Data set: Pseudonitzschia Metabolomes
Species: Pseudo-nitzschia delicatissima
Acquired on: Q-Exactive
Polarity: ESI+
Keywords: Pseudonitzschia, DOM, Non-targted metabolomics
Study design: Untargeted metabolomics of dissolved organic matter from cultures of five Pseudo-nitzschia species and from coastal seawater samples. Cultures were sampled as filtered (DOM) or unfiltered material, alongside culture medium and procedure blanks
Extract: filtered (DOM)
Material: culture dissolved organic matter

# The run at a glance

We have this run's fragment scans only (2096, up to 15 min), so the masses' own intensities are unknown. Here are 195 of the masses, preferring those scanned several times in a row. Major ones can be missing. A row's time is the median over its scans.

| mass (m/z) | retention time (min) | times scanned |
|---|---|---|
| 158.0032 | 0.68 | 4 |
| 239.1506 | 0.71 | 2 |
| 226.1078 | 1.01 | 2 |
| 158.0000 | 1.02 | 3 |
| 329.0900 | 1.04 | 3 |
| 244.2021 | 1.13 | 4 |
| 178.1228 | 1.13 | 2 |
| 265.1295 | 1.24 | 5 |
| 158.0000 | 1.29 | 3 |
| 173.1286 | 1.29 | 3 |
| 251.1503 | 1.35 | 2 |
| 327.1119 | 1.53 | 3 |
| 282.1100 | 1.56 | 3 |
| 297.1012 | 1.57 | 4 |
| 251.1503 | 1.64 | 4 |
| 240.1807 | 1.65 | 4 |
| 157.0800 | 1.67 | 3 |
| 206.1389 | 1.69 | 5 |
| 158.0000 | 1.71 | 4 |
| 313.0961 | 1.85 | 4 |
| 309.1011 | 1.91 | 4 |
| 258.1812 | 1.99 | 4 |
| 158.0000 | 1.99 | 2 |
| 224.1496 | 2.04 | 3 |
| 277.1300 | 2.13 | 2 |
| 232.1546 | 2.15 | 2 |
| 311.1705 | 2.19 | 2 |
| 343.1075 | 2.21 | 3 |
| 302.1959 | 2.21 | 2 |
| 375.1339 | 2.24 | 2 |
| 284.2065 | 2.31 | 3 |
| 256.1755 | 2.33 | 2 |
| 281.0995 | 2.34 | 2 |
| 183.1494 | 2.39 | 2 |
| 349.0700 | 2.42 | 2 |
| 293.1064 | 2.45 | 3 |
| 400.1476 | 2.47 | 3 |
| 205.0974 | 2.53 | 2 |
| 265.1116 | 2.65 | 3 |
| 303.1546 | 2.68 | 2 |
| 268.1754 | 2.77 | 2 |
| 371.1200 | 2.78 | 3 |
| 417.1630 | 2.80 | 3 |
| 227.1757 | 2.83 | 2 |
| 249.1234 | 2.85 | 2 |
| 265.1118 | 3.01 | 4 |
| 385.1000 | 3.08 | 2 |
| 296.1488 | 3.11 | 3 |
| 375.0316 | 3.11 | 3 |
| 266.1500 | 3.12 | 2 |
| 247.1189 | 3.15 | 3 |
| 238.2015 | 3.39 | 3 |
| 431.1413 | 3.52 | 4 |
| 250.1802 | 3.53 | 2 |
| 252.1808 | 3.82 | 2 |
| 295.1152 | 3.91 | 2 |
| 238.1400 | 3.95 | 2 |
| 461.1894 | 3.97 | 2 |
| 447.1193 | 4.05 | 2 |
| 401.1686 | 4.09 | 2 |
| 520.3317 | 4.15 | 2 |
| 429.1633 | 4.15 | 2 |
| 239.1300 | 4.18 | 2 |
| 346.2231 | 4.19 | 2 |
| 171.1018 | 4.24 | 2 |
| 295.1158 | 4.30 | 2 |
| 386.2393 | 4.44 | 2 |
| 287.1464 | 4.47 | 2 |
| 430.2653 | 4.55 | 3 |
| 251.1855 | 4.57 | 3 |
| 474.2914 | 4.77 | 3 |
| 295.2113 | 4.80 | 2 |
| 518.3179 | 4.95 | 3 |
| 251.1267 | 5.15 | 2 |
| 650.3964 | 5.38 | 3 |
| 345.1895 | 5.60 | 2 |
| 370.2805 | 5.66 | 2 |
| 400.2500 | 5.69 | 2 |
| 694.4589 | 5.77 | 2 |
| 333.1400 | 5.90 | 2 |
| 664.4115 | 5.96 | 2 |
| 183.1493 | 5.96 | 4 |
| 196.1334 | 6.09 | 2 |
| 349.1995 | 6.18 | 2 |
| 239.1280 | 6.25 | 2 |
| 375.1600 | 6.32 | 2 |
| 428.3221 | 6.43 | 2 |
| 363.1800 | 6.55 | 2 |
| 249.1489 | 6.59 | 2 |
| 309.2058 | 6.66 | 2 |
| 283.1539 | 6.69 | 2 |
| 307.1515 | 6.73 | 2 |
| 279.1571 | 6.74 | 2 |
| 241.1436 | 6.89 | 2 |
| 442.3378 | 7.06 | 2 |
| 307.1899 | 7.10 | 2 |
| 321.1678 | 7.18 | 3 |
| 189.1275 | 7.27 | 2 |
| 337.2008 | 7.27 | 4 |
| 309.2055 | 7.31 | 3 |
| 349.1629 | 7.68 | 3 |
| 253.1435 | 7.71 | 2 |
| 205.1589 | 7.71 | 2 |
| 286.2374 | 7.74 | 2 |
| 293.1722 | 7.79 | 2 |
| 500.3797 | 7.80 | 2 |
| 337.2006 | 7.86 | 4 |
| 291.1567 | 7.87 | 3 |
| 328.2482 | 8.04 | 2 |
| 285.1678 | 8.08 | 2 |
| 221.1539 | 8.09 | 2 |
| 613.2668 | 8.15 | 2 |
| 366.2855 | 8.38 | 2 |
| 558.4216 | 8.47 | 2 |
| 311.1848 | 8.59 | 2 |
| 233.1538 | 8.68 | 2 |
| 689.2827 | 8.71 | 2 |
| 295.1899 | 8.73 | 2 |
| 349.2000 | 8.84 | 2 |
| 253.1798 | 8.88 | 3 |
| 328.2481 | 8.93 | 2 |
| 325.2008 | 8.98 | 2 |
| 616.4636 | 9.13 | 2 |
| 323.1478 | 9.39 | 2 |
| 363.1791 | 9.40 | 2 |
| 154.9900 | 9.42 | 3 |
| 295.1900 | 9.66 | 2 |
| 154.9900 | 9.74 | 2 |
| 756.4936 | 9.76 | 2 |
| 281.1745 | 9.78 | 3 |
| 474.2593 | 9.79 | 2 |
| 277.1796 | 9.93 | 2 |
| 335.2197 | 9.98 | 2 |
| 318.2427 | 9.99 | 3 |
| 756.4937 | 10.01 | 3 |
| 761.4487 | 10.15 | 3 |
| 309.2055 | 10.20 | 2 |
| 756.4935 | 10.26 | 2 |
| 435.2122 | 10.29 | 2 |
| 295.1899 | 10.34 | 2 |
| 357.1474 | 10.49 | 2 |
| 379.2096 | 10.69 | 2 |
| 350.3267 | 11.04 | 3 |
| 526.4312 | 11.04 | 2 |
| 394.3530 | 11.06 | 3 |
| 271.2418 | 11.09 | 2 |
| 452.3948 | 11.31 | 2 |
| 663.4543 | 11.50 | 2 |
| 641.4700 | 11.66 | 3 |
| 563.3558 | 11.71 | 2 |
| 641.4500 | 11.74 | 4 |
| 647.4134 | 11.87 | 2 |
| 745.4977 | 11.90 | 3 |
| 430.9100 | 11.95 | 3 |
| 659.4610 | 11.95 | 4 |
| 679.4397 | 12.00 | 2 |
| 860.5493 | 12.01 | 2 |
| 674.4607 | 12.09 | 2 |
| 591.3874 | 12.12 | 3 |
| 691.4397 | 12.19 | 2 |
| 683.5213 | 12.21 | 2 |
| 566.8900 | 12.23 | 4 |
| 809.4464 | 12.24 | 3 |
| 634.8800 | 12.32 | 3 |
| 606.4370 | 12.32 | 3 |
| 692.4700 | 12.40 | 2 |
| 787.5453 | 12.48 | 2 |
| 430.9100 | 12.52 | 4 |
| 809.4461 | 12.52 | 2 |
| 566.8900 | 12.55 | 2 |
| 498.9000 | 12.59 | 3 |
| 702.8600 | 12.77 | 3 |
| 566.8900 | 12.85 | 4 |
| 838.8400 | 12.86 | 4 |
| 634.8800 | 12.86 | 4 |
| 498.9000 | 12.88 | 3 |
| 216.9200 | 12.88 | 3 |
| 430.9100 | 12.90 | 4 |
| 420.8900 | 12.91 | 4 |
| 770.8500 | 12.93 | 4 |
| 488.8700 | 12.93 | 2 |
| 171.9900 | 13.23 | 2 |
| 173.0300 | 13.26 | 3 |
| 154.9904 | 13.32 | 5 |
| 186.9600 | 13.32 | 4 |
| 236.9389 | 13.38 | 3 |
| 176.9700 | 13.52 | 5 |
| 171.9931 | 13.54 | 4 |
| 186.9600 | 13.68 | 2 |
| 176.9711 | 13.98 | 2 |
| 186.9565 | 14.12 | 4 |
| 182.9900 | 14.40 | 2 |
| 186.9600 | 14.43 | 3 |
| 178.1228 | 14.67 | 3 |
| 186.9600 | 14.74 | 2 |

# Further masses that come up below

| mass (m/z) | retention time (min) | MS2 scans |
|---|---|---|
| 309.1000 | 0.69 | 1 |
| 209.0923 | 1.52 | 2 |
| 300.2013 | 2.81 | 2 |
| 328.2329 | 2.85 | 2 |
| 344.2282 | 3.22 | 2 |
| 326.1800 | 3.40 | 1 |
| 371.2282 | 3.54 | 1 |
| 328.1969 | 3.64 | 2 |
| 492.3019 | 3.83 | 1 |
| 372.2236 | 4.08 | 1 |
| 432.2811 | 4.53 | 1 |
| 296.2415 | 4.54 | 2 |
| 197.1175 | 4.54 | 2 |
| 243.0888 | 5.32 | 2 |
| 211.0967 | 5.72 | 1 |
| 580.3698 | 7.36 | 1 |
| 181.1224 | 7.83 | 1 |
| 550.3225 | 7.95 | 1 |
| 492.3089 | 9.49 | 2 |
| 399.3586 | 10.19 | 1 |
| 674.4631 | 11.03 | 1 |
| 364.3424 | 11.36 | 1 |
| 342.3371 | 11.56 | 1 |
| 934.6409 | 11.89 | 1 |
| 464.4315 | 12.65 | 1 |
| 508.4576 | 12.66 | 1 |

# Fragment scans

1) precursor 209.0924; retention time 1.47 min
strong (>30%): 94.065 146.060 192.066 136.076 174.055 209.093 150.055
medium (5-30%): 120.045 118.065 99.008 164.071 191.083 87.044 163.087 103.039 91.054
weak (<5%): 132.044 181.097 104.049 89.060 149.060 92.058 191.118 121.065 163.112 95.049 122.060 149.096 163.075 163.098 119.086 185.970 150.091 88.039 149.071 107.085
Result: [M+H]+, C10H12N2O3, Nc1ccccc1C(=O)CC(N)C(=O)O, Kynurenine [level 2].
Peak assignments: 209.093 C10H13N2O3+ (precursor) | 192.066 C10H10NO3+ (NH3 lost) | 174.055 C10H8NO2+ (H2O + NH3 lost) | 164.071 C9H10NO2+ (CH3NO lost) | 163.087 C9H11N2O+ (CH2O2 lost) | 150.055 C8H8NO2+ (C2H5NO lost) | 146.060 C9H8NO+ (CH5NO2 lost) | 136.076 C8H10NO+ (piece *CC(=O)c1ccccc1N) | 132.044 C8H6NO+ (C2H7NO2 lost) | 120.045 C7H6NO+ (piece *C(=O)c1ccccc1N) | 118.065 C8H8N+ (C2H5NO3 lost) | 104.049 C7H6N+ (C3H7NO3 lost) | 99.008 C4H3O3+ (C6H10N2 lost) | 94.065 C6H8N+ (piece *c1ccccc1N) | 88.039 C3H6NO2+ (C7H7NO lost)

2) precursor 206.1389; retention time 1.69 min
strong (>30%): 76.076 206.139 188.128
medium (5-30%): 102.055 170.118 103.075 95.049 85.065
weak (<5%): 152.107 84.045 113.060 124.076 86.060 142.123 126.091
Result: Putatively Dexpanthenol (C9H19NO4, [M+H]+): CC(C)(CO)C(O)C(=O)NCCCO.
Peak assignments: 206.139 C9H20NO4+ (precursor) | 188.128 C9H18NO3+ (H2O lost) | 170.118 C9H16NO2+ (2 H2O lost) | 152.107 C9H14NO+ (3 H2O lost) | 142.123 C8H16NO+ (CH2O2 + H2O lost) | 124.076 C7H10NO+ | 113.060 C6H9O2+ | 103.075 C5H11O2+ (piece *C(O)C(C)(C)CO) | 102.055 C4H8NO2+ (piece *C(=O)NCCCO) | 95.049 C6H7O+ | 86.060 C4H8NO+ (C5H12O3 lost) | 85.065 C5H9O+ (C4H11NO3 lost) | 84.045 C4H6NO+ | 76.076 C3H10NO+ (C6H10O3 lost)

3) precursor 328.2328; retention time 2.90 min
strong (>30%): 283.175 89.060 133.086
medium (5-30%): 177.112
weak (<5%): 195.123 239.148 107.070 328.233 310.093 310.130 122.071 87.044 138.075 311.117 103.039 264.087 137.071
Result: Tentatively CCOCCOCCOCCOCCOCCOCCO (C14H30O7, [M+NH4]+).
Peak assignments: 328.233 C14H34NO7+ (precursor) | 283.175 C12H27O7+ (C2H7N lost) | 239.148 C10H23O6+ (C4H11NO lost) | 195.123 C8H19O5+ (C6H15NO2 lost) | 177.112 C8H17O4+ | 133.086 C6H13O3+ | 89.060 C4H9O2+
Chance of each structure for C14H30O7 [M+NH4]+: 63% CCOCCOCCOCCOCCOCCOCCO | 37% not listed

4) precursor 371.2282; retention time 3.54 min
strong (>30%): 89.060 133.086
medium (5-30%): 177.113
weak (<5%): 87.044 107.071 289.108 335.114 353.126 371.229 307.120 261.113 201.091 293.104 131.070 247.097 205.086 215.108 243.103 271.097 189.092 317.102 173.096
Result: [M+H]+ of C16H34O9: Octaethylene glycol, OCCOCCOCCOCCOCCOCCOCCOCCO.
Peak assignments: 371.229 C16H35O9+ (precursor) | 177.113 C8H17O4+ (piece *CCOCCOCCOCCO) | 133.086 C6H13O3+ (piece *CCOCCOCCO) | 89.060 C4H9O2+ (piece *CCOCCO) | 87.044 C4H7O2+
Chance of each structure for C16H34O9 [M+H]+: 92% Octaethylene glycol, OCCOCCOCCOCCOCCOCCOCCOCCO | 8% not listed

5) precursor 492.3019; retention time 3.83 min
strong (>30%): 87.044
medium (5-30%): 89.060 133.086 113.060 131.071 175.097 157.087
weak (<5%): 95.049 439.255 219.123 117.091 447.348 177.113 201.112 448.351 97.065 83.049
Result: [M+NH4]+ of C20H42O12; a weak lead is OCCOCCOCCOCCOCCOOCCOCCOCCOCCOCCO or something close to it. Class: Organooxygen compounds.
Peak assignments: 175.097 C8H15O4+ | 157.087 C8H13O3+ | 133.086 C6H13O3+ | 131.071 C6H11O3+ | 113.060 C6H9O2+ | 95.049 C6H7O+ | 89.060 C4H9O2+ | 87.044 C4H7O2+
Chance of each structure for C20H42O12 [M+NH4]+: 20% OCCOCCOCCOCCOCCOOCCOCCOCCOCCOCCO | 80% not listed

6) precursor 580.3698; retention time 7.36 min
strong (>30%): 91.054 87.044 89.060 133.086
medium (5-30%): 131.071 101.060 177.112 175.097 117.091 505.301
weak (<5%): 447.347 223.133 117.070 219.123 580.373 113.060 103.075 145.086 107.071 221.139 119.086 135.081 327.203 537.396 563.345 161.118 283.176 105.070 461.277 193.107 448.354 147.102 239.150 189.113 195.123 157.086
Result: [M+NH4]+ of C28H50O11; a weak lead is OCCOCCOCCCOCCOCCOCCOCCOCCOCCOCCOCc1ccccc1 or something close to it.
Peak assignments: 580.373 C28H54NO11+ (precursor) | 505.301 C25H45O10+ (C3H9NO lost) | 177.112 C8H17O4+ | 175.097 C8H15O4+ | 133.086 C6H13O3+ | 131.071 C6H11O3+ | 117.091 C6H13O2+ | 101.060 C5H9O2+ | 91.054 C7H7+ | 89.060 C4H9O2+ | 87.044 C4H7O2+

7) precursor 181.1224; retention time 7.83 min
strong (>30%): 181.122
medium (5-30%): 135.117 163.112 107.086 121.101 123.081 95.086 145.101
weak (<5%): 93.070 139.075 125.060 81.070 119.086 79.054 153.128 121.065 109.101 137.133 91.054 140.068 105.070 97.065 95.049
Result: Dihydroactinidiolide, C11H16O2, [M+H]+, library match (level 2). SMILES CC1(C)CCCC2(C)OC(=O)C=C12.
Peak assignments: 181.122 C11H17O2+ (precursor) | 163.112 C11H15O+ (H2O lost) | 153.128 C10H17O+ (CO lost) | 145.101 C11H13+ (2 H2O lost) | 139.075 C8H11O2+ (C3H6 lost) | 137.133 C10H17+ (CO2 lost) | 135.117 C10H15+ (CH2O2 lost) | 125.060 C7H9O2+ (C4H8 lost) | 123.081 C8H11O+ (C3H6O lost) | 121.101 C9H13+ (C2H4O2 lost) | 121.065 C8H9O+ (C3H8O lost) | 119.086 C9H11+ (C2H6O2 lost) | 109.101 C8H13+ (C3H4O2 lost) | 107.086 C8H11+ (C3H6O2 lost) | 105.070 C8H9+ (C3H8O2 lost) | 97.065 C6H9O+ (C5H8O lost) | 95.086 C7H11+ (C4H6O2 lost) | 93.070 C7H9+ (C4H8O2 lost) | 91.054 C7H7+ (C4H10O2 lost) | 81.070 C6H9+ (C5H8O2 lost) | 79.054 C6H7+ (C5H10O2 lost)

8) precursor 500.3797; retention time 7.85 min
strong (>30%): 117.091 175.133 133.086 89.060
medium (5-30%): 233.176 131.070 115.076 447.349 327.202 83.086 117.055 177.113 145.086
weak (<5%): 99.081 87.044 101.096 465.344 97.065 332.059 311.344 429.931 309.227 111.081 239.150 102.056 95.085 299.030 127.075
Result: [M+NH4]+ of C24H50O9; probably PPG (8), CC(O)COC(C)COC(C)COC(C)COC(C)COC(C)COC(C)COC(C)CO or a near isomer. Class: Organooxygen compounds.
Peak assignments: 327.202 C14H31O8+ (C10H23NO lost) | 233.176 C12H25O4+ | 177.113 C8H17O4+ | 175.133 C9H19O3+ | 145.086 C7H13O3+ | 133.086 C6H13O3+ | 131.070 C6H11O3+ | 117.091 C6H13O2+ | 117.055 C5H9O3+ | 115.076 C6H11O2+ | 89.060 C4H9O2+ | 83.086 C6H11+
Chance of each structure for C24H50O9 [M+NH4]+: 45% PPG (8), CC(O)COC(C)COC(C)COC(C)COC(C)COC(C)COC(C)COC(C)CO | 11% CC(O)COC(C)COC(C)COC(C)COCC(C)OCC(C)OCC(C)OCC(C)O | 7% OCCCOCCCOCCCOCCCOCCCOCCCOCCCOCCCO | 37% not listed

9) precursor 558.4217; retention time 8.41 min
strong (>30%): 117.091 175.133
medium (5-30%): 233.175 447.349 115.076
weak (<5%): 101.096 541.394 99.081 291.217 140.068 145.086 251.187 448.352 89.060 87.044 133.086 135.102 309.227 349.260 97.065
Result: Tentatively PPG (9), CC(O)COC(C)COC(C)COC(C)COC(C)COC(C)COC(C)COC(C)COC(C)CO (C27H56O10, [M+NH4]+).
Peak assignments: 233.175 C12H25O4+ | 175.133 C9H19O3+ | 117.091 C6H13O2+ | 115.076 C6H11O2+
Chance of each structure for C27H56O10 [M+NH4]+: 67% PPG (9), CC(O)COC(C)COC(C)COC(C)COC(C)COC(C)COC(C)COC(C)COC(C)CO | 33% not listed

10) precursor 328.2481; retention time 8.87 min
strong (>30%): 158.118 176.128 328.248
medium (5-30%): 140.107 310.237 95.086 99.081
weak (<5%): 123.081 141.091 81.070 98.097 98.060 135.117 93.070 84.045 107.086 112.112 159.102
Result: [M+H]+ of C18H33NO4; probably CC(C)CC1NC(=O)CCCCCCCC(C)OC(=O)CC1O or a near isomer.
Peak assignments: 328.248 C18H34NO4+ (precursor) | 310.237 C18H32NO3+ (H2O lost) | 176.128 C8H18NO3+ (C10H16O lost) | 158.118 C8H16NO2+ (C10H18O2 lost) | 141.091 C8H13O2+ (C10H21NO2 lost) | 140.107 C8H14NO+ (C10H20O3 lost) | 123.081 C8H11O+ | 99.081 C6H11O+ | 95.086 C7H11+ | 81.070 C6H9+
Chance of each structure for C18H33NO4 [M+H]+: 32% CC(C)CC1NC(=O)CCCCCCCC(C)OC(=O)CC1O | 68% not listed

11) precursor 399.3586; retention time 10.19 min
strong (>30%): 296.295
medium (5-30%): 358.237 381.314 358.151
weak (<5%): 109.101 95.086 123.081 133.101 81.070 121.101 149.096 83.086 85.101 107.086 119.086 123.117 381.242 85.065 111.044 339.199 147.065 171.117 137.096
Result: [M+H]+ of C23H46N2O3; probably pendecamaine, CCCCCCCCCCCCCCCC(=O)NCCC[N+](C)(C)CC(=O)[O-] or a near isomer. Class: Carboxylic acids and derivatives.
Peak assignments: 296.295 C19H38NO+ (C4H9NO2 lost) | 109.101 C8H13+

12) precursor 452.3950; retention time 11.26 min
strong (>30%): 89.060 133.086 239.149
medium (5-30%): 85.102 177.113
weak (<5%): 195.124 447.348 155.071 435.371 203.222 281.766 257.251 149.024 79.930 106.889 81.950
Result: [M+NH4]+ of C24H50O6; probably CCCCCCCCCCCCCCOCCOCCOCCOCCOCCO or a near isomer.
Peak assignments: 239.149 C10H23O6+ | 195.124 C8H19O5+ | 85.102 C6H13+

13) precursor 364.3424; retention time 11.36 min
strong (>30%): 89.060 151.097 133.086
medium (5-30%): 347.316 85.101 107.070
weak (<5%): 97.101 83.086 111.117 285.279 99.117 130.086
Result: [M+NH4]+ of C20H42O4; a weak lead is 2-[2-(2-tetradecoxyethoxy)ethoxy]ethanol, CCCCCCCCCCCCCCOCCOCCOCCO or something close to it. Class: Organooxygen compounds.
Peak assignments: 347.316 C20H43O4+ (NH3 lost) | 151.097 C6H15O4+ | 107.070 C4H11O3+ | 85.101 C6H13+

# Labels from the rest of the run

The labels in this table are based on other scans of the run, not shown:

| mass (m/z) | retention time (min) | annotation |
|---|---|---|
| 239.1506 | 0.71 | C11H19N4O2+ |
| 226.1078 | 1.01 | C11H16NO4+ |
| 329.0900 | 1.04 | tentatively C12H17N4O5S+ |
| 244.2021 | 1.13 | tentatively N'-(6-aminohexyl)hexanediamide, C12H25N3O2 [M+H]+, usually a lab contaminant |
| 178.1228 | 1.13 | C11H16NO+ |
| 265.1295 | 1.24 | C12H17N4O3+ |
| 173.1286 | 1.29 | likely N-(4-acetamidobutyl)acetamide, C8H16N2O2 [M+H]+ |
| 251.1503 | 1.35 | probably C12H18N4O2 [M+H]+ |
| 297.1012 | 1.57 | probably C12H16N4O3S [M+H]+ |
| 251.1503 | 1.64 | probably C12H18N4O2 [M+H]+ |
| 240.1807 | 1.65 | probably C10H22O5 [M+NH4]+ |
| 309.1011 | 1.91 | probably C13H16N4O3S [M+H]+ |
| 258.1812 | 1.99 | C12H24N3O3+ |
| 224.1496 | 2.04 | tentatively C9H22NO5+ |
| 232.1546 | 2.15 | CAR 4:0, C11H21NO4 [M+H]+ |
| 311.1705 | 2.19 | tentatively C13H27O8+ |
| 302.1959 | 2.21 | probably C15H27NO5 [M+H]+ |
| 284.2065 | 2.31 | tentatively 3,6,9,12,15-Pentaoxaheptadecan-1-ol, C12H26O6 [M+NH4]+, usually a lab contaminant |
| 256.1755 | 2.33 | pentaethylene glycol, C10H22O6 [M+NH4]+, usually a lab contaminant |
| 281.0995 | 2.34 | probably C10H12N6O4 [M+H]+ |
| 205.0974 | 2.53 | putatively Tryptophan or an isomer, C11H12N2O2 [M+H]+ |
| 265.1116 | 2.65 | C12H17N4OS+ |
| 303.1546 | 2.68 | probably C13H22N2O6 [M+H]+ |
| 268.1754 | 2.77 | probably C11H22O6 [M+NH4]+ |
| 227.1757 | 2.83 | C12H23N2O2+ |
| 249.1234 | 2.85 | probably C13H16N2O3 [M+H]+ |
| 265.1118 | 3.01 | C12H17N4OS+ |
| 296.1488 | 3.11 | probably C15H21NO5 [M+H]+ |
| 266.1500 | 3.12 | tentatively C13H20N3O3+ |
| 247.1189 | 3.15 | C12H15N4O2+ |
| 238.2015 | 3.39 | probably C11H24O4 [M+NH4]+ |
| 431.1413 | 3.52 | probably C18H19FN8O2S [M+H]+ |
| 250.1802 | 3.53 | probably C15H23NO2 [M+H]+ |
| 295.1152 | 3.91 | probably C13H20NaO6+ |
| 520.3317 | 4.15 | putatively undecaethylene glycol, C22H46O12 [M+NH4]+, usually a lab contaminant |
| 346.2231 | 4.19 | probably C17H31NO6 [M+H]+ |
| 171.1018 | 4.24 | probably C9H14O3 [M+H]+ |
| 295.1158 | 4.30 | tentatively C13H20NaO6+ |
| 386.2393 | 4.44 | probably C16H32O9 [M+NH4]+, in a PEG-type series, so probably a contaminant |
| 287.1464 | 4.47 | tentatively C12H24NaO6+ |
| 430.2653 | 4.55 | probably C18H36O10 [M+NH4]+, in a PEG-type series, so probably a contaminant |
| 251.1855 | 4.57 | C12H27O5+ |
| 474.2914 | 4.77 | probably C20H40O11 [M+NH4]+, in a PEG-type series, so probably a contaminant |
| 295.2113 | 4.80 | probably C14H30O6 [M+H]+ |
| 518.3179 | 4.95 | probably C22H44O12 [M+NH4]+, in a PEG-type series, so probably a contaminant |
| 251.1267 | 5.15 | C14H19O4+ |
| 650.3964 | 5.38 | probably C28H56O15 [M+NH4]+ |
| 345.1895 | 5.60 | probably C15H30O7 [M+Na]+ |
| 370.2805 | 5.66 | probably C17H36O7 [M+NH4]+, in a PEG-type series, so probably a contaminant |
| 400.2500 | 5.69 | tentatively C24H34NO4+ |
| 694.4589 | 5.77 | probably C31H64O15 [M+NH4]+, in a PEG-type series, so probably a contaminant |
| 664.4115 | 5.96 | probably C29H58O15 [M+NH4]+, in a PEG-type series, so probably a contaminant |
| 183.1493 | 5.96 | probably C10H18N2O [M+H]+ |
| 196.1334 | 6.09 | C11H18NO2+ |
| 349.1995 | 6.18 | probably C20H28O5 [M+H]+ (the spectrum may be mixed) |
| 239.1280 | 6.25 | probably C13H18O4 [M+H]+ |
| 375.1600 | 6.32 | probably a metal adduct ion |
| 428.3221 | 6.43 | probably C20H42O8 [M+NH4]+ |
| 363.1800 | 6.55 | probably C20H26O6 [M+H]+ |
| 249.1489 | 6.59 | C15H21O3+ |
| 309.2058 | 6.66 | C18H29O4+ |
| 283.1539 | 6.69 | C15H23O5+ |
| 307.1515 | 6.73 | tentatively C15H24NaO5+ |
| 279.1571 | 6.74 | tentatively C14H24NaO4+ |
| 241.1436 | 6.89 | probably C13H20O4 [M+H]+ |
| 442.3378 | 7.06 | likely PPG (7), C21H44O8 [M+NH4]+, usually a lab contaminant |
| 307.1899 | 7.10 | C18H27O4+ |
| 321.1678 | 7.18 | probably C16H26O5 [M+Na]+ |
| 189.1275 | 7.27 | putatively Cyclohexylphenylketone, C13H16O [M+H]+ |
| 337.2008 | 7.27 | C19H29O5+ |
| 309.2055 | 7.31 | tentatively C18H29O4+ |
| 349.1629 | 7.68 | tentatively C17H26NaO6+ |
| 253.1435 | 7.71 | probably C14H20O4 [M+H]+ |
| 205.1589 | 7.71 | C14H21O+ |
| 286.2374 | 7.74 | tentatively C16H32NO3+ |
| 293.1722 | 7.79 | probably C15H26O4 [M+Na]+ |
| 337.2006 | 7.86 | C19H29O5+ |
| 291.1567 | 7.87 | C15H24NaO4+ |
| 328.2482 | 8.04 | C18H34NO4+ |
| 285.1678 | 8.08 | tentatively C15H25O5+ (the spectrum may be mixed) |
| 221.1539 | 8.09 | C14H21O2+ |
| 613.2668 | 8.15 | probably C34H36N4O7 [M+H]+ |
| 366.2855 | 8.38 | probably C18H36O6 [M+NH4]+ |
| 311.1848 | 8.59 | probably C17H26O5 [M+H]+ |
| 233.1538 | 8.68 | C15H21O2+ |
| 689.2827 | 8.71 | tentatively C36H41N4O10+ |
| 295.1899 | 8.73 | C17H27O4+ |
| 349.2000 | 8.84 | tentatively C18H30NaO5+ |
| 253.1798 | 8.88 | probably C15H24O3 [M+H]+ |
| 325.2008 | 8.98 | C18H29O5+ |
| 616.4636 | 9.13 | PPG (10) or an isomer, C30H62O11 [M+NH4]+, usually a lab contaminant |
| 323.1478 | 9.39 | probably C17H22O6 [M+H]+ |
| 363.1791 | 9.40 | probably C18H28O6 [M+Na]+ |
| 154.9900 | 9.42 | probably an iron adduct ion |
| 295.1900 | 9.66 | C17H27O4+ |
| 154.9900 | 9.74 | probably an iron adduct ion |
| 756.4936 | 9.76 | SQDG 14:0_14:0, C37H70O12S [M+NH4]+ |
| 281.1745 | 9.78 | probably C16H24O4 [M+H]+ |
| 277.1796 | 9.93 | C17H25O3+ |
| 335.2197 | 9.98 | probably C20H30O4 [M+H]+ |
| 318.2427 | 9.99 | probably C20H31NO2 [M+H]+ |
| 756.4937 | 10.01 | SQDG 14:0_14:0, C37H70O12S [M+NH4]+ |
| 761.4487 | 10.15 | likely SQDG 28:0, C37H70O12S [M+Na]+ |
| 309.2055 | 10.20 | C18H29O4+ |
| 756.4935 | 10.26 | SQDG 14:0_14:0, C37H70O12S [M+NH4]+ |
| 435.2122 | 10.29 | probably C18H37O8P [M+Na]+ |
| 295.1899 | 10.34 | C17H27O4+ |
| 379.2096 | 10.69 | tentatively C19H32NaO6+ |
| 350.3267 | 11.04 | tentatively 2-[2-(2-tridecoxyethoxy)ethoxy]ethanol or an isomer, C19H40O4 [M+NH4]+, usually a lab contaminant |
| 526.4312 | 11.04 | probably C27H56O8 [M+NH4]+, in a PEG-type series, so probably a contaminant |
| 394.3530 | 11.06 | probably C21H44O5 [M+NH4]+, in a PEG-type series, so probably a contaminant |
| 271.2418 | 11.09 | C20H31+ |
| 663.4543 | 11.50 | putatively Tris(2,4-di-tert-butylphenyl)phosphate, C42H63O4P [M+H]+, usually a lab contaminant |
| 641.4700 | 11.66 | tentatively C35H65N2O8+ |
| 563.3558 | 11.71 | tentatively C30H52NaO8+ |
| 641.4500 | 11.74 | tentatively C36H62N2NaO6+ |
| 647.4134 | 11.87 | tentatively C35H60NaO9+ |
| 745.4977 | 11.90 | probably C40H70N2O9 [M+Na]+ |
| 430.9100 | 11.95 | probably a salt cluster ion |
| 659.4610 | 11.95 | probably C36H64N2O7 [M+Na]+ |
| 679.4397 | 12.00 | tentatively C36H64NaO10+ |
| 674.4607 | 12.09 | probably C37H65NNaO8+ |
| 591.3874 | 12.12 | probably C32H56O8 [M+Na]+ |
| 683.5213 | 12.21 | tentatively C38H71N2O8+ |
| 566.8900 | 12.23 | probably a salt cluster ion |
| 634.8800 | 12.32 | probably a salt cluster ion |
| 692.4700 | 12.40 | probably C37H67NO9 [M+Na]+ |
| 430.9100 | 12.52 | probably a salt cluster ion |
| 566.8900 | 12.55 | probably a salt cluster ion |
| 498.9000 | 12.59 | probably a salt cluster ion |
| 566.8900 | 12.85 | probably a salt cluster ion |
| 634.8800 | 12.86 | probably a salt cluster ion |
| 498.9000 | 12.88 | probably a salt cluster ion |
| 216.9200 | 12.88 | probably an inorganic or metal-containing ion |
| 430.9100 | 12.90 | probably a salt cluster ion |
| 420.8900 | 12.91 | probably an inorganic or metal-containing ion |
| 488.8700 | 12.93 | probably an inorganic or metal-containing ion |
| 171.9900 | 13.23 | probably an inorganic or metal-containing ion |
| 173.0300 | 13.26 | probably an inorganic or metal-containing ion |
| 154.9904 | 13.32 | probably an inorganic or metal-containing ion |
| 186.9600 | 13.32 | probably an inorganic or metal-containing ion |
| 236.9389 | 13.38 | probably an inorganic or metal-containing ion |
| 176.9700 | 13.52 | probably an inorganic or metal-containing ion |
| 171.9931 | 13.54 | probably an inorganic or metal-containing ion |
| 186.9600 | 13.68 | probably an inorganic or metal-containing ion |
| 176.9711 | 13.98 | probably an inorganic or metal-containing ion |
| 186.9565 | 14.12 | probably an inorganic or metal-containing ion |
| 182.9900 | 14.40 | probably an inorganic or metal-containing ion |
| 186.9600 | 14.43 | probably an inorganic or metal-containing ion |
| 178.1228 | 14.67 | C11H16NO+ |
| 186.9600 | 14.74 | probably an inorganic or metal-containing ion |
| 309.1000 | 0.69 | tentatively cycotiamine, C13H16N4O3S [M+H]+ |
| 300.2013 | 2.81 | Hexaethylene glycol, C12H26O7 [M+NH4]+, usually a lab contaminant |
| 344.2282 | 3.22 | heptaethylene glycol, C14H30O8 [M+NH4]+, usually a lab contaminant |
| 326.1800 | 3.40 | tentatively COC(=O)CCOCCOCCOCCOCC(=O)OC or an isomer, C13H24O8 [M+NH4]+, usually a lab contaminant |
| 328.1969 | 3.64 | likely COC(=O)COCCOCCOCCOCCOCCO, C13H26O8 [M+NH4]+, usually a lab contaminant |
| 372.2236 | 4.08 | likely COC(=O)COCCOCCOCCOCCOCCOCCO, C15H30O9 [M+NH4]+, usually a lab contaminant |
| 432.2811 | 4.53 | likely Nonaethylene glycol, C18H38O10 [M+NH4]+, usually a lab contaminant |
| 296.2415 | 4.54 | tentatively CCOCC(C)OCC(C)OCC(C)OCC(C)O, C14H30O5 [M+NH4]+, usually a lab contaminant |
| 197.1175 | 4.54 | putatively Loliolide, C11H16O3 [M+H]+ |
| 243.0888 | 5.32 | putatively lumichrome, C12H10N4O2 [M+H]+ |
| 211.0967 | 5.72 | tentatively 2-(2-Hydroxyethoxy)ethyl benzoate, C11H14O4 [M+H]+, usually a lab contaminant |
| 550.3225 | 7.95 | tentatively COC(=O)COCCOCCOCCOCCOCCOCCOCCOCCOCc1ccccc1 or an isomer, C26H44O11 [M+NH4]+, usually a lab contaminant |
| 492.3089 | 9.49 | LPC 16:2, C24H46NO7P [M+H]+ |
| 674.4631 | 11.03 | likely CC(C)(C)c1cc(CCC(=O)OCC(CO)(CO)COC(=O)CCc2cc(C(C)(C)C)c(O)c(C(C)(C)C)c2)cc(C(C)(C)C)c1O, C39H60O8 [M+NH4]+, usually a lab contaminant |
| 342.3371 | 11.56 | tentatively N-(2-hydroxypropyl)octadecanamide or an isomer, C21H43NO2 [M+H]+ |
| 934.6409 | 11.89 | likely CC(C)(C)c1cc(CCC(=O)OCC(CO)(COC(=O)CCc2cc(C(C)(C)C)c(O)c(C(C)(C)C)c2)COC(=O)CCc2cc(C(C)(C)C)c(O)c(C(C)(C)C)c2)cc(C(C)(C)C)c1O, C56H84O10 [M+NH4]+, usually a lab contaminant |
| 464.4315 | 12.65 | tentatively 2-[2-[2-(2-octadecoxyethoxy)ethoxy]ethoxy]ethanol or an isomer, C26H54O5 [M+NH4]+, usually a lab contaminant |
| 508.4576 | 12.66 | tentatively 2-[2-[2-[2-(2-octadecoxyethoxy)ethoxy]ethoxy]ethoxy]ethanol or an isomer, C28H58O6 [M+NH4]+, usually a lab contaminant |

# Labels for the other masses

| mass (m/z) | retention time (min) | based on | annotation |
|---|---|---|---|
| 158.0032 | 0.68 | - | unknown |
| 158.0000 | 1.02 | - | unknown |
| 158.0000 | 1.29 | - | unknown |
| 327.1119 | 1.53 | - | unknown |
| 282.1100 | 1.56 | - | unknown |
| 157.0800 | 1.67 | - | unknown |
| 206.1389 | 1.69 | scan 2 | putatively Dexpanthenol, C9H19NO4 [M+H]+ |
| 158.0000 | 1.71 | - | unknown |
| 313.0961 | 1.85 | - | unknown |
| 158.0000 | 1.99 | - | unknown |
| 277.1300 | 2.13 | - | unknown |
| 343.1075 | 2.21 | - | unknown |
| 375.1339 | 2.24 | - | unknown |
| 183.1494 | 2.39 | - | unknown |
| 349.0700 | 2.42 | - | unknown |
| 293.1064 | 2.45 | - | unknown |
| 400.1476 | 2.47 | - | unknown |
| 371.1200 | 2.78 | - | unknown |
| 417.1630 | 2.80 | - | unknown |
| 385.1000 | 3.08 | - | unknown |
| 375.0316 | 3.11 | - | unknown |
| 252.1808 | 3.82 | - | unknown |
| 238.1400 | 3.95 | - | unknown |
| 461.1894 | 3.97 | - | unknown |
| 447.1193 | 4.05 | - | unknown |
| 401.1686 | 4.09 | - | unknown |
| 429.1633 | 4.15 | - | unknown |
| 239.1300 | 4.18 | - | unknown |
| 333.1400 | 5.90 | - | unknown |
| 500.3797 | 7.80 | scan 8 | likely PPG (8) or an isomer, C24H50O9 [M+NH4]+, usually a lab contaminant |
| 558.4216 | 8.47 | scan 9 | tentatively PPG (9), C27H56O10 [M+NH4]+, usually a lab contaminant |
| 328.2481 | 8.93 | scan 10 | likely CC(C)CC1NC(=O)CCCCCCCC(C)OC(=O)CC1O or an isomer, C18H33NO4 [M+H]+ |
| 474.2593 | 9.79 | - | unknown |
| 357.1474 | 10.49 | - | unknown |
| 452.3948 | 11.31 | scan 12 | likely CCCCCCCCCCCCCCOCCOCCOCCOCCOCCO or an isomer, C24H50O6 [M+NH4]+, usually a lab contaminant |
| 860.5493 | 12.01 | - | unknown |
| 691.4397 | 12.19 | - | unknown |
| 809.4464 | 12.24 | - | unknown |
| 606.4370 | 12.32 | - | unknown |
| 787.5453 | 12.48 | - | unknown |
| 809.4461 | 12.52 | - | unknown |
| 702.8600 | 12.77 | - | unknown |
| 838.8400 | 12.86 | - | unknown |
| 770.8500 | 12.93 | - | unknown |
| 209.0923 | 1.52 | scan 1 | putatively Kynurenine, C10H12N2O3 [M+H]+ |
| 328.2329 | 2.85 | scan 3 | tentatively CCOCCOCCOCCOCCOCCOCCO, C14H30O7 [M+NH4]+, usually a lab contaminant |
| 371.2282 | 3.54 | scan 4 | Octaethylene glycol, C16H34O9 [M+H]+, usually a lab contaminant |
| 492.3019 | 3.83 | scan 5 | tentatively OCCOCCOCCOCCOCCOOCCOCCOCCOCCOCCO or an isomer, C20H42O12 [M+NH4]+, usually a lab contaminant |
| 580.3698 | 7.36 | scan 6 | tentatively OCCOCCOCCCOCCOCCOCCOCCOCCOCCOCCOCc1ccccc1 or an isomer, C28H50O11 [M+NH4]+, usually a lab contaminant |
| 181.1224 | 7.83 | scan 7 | putatively Dihydroactinidiolide, C11H16O2 [M+H]+ |
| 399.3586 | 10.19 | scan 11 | likely pendecamaine or an isomer, C23H46N2O3 [M+H]+, usually a lab contaminant |
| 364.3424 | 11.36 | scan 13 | tentatively 2-[2-(2-tetradecoxyethoxy)ethoxy]ethanol or an isomer, C20H42O4 [M+NH4]+, usually a lab contaminant |

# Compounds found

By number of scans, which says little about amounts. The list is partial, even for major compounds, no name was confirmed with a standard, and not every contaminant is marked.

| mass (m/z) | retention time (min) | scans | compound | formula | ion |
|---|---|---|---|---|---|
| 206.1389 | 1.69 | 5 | putatively Dexpanthenol | C9H19NO4 | [M+H]+ |
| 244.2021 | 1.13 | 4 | tentatively N'-(6-aminohexyl)hexanediamide, usually a lab contaminant | C12H25N3O2 | [M+H]+ |
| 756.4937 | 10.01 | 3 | SQDG 14:0_14:0 | C37H70O12S | [M+NH4]+ |
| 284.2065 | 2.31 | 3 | tentatively 3,6,9,12,15-Pentaoxaheptadecan-1-ol, usually a lab contaminant | C12H26O6 | [M+NH4]+ |
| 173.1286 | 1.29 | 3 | likely N-(4-acetamidobutyl)acetamide | C8H16N2O2 | [M+H]+ |
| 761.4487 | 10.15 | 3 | likely SQDG 28:0 | C37H70O12S | [M+Na]+ |
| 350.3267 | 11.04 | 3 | tentatively 2-[2-(2-tridecoxyethoxy)ethoxy]ethanol or an isomer, usually a lab contaminant | C19H40O4 | [M+NH4]+ |
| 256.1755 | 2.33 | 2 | pentaethylene glycol, usually a lab contaminant | C10H22O6 | [M+NH4]+ |
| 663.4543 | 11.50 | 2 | putatively Tris(2,4-di-tert-butylphenyl)phosphate, usually a lab contaminant | C42H63O4P | [M+H]+ |
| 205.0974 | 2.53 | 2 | putatively Tryptophan or an isomer | C11H12N2O2 | [M+H]+ |
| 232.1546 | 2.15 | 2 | CAR 4:0 | C11H21NO4 | [M+H]+ |
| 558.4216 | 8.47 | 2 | tentatively PPG (9), usually a lab contaminant | C27H56O10 | [M+NH4]+ |
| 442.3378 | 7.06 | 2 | likely PPG (7), usually a lab contaminant | C21H44O8 | [M+NH4]+ |
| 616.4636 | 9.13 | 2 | PPG (10) or an isomer, usually a lab contaminant | C30H62O11 | [M+NH4]+ |
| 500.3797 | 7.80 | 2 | likely PPG (8) or an isomer, usually a lab contaminant | C24H50O9 | [M+NH4]+ |
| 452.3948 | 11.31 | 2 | likely CCCCCCCCCCCCCCOCCOCCOCCOCCOCCO or an isomer, usually a lab contaminant | C24H50O6 | [M+NH4]+ |
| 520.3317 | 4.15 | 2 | putatively undecaethylene glycol, usually a lab contaminant | C22H46O12 | [M+NH4]+ |
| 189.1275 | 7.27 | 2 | putatively Cyclohexylphenylketone | C13H16O | [M+H]+ |
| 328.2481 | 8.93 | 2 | likely CC(C)CC1NC(=O)CCCCCCCC(C)OC(=O)CC1O or an isomer | C18H33NO4 | [M+H]+ |
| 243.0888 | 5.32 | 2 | putatively lumichrome | C12H10N4O2 | [M+H]+ |
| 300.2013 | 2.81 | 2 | Hexaethylene glycol, usually a lab contaminant | C12H26O7 | [M+NH4]+ |
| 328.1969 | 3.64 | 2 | likely COC(=O)COCCOCCOCCOCCOCCO, usually a lab contaminant | C13H26O8 | [M+NH4]+ |
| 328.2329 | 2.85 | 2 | tentatively CCOCCOCCOCCOCCOCCOCCO, usually a lab contaminant | C14H30O7 | [M+NH4]+ |
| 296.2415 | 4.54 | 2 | tentatively CCOCC(C)OCC(C)OCC(C)OCC(C)O, usually a lab contaminant | C14H30O5 | [M+NH4]+ |
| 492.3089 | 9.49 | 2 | LPC 16:2 | C24H46NO7P | [M+H]+ |
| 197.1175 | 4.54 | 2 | putatively Loliolide | C11H16O3 | [M+H]+ |
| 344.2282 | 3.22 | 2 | heptaethylene glycol, usually a lab contaminant | C14H30O8 | [M+NH4]+ |
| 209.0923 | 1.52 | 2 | putatively Kynurenine | C10H12N2O3 | [M+H]+ |
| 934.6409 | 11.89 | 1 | likely CC(C)(C)c1cc(CCC(=O)OCC(CO)(COC(=O)CCc2cc(C(C)(C)C)c(O)c(C(C)(C)C)c2)COC(=O)CCc2cc(C(C)(C)C)c(O)c(C(C)(C)C)c2)cc(C(C)(C)C)c1O, usually a lab contaminant | C56H84O10 | [M+NH4]+ |
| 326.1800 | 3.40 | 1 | tentatively COC(=O)CCOCCOCCOCCOCC(=O)OC or an isomer, usually a lab contaminant | C13H24O8 | [M+NH4]+ |
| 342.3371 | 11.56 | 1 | tentatively N-(2-hydroxypropyl)octadecanamide or an isomer | C21H43NO2 | [M+H]+ |
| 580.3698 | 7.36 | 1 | tentatively OCCOCCOCCCOCCOCCOCCOCCOCCOCCOCCOCc1ccccc1 or an isomer, usually a lab contaminant | C28H50O11 | [M+NH4]+ |
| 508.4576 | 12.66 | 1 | tentatively 2-[2-[2-[2-(2-octadecoxyethoxy)ethoxy]ethoxy]ethoxy]ethanol or an isomer, usually a lab contaminant | C28H58O6 | [M+NH4]+ |
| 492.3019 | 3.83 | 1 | tentatively OCCOCCOCCOCCOCCOOCCOCCOCCOCCOCCO or an isomer, usually a lab contaminant | C20H42O12 | [M+NH4]+ |
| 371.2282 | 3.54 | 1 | Octaethylene glycol, usually a lab contaminant | C16H34O9 | [M+H]+ |
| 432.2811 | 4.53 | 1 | likely Nonaethylene glycol, usually a lab contaminant | C18H38O10 | [M+NH4]+ |
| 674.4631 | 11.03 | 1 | likely CC(C)(C)c1cc(CCC(=O)OCC(CO)(CO)COC(=O)CCc2cc(C(C)(C)C)c(O)c(C(C)(C)C)c2)cc(C(C)(C)C)c1O, usually a lab contaminant | C39H60O8 | [M+NH4]+ |
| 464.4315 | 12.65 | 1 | tentatively 2-[2-[2-(2-octadecoxyethoxy)ethoxy]ethoxy]ethanol or an isomer, usually a lab contaminant | C26H54O5 | [M+NH4]+ |
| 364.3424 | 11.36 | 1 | tentatively 2-[2-(2-tetradecoxyethoxy)ethoxy]ethanol or an isomer, usually a lab contaminant | C20H42O4 | [M+NH4]+ |
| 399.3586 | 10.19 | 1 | likely pendecamaine or an isomer, usually a lab contaminant | C23H46N2O3 | [M+H]+ |
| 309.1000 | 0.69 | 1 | tentatively cycotiamine | C13H16N4O3S | [M+H]+ |
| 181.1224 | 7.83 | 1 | putatively Dihydroactinidiolide | C11H16O2 | [M+H]+ |
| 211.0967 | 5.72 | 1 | tentatively 2-(2-Hydroxyethoxy)ethyl benzoate, usually a lab contaminant | C11H14O4 | [M+H]+ |
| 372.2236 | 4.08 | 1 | likely COC(=O)COCCOCCOCCOCCOCCOCCO, usually a lab contaminant | C15H30O9 | [M+NH4]+ |
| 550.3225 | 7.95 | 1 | tentatively COC(=O)COCCOCCOCCOCCOCCOCCOCCOCCOCc1ccccc1 or an isomer, usually a lab contaminant | C26H44O11 | [M+NH4]+ |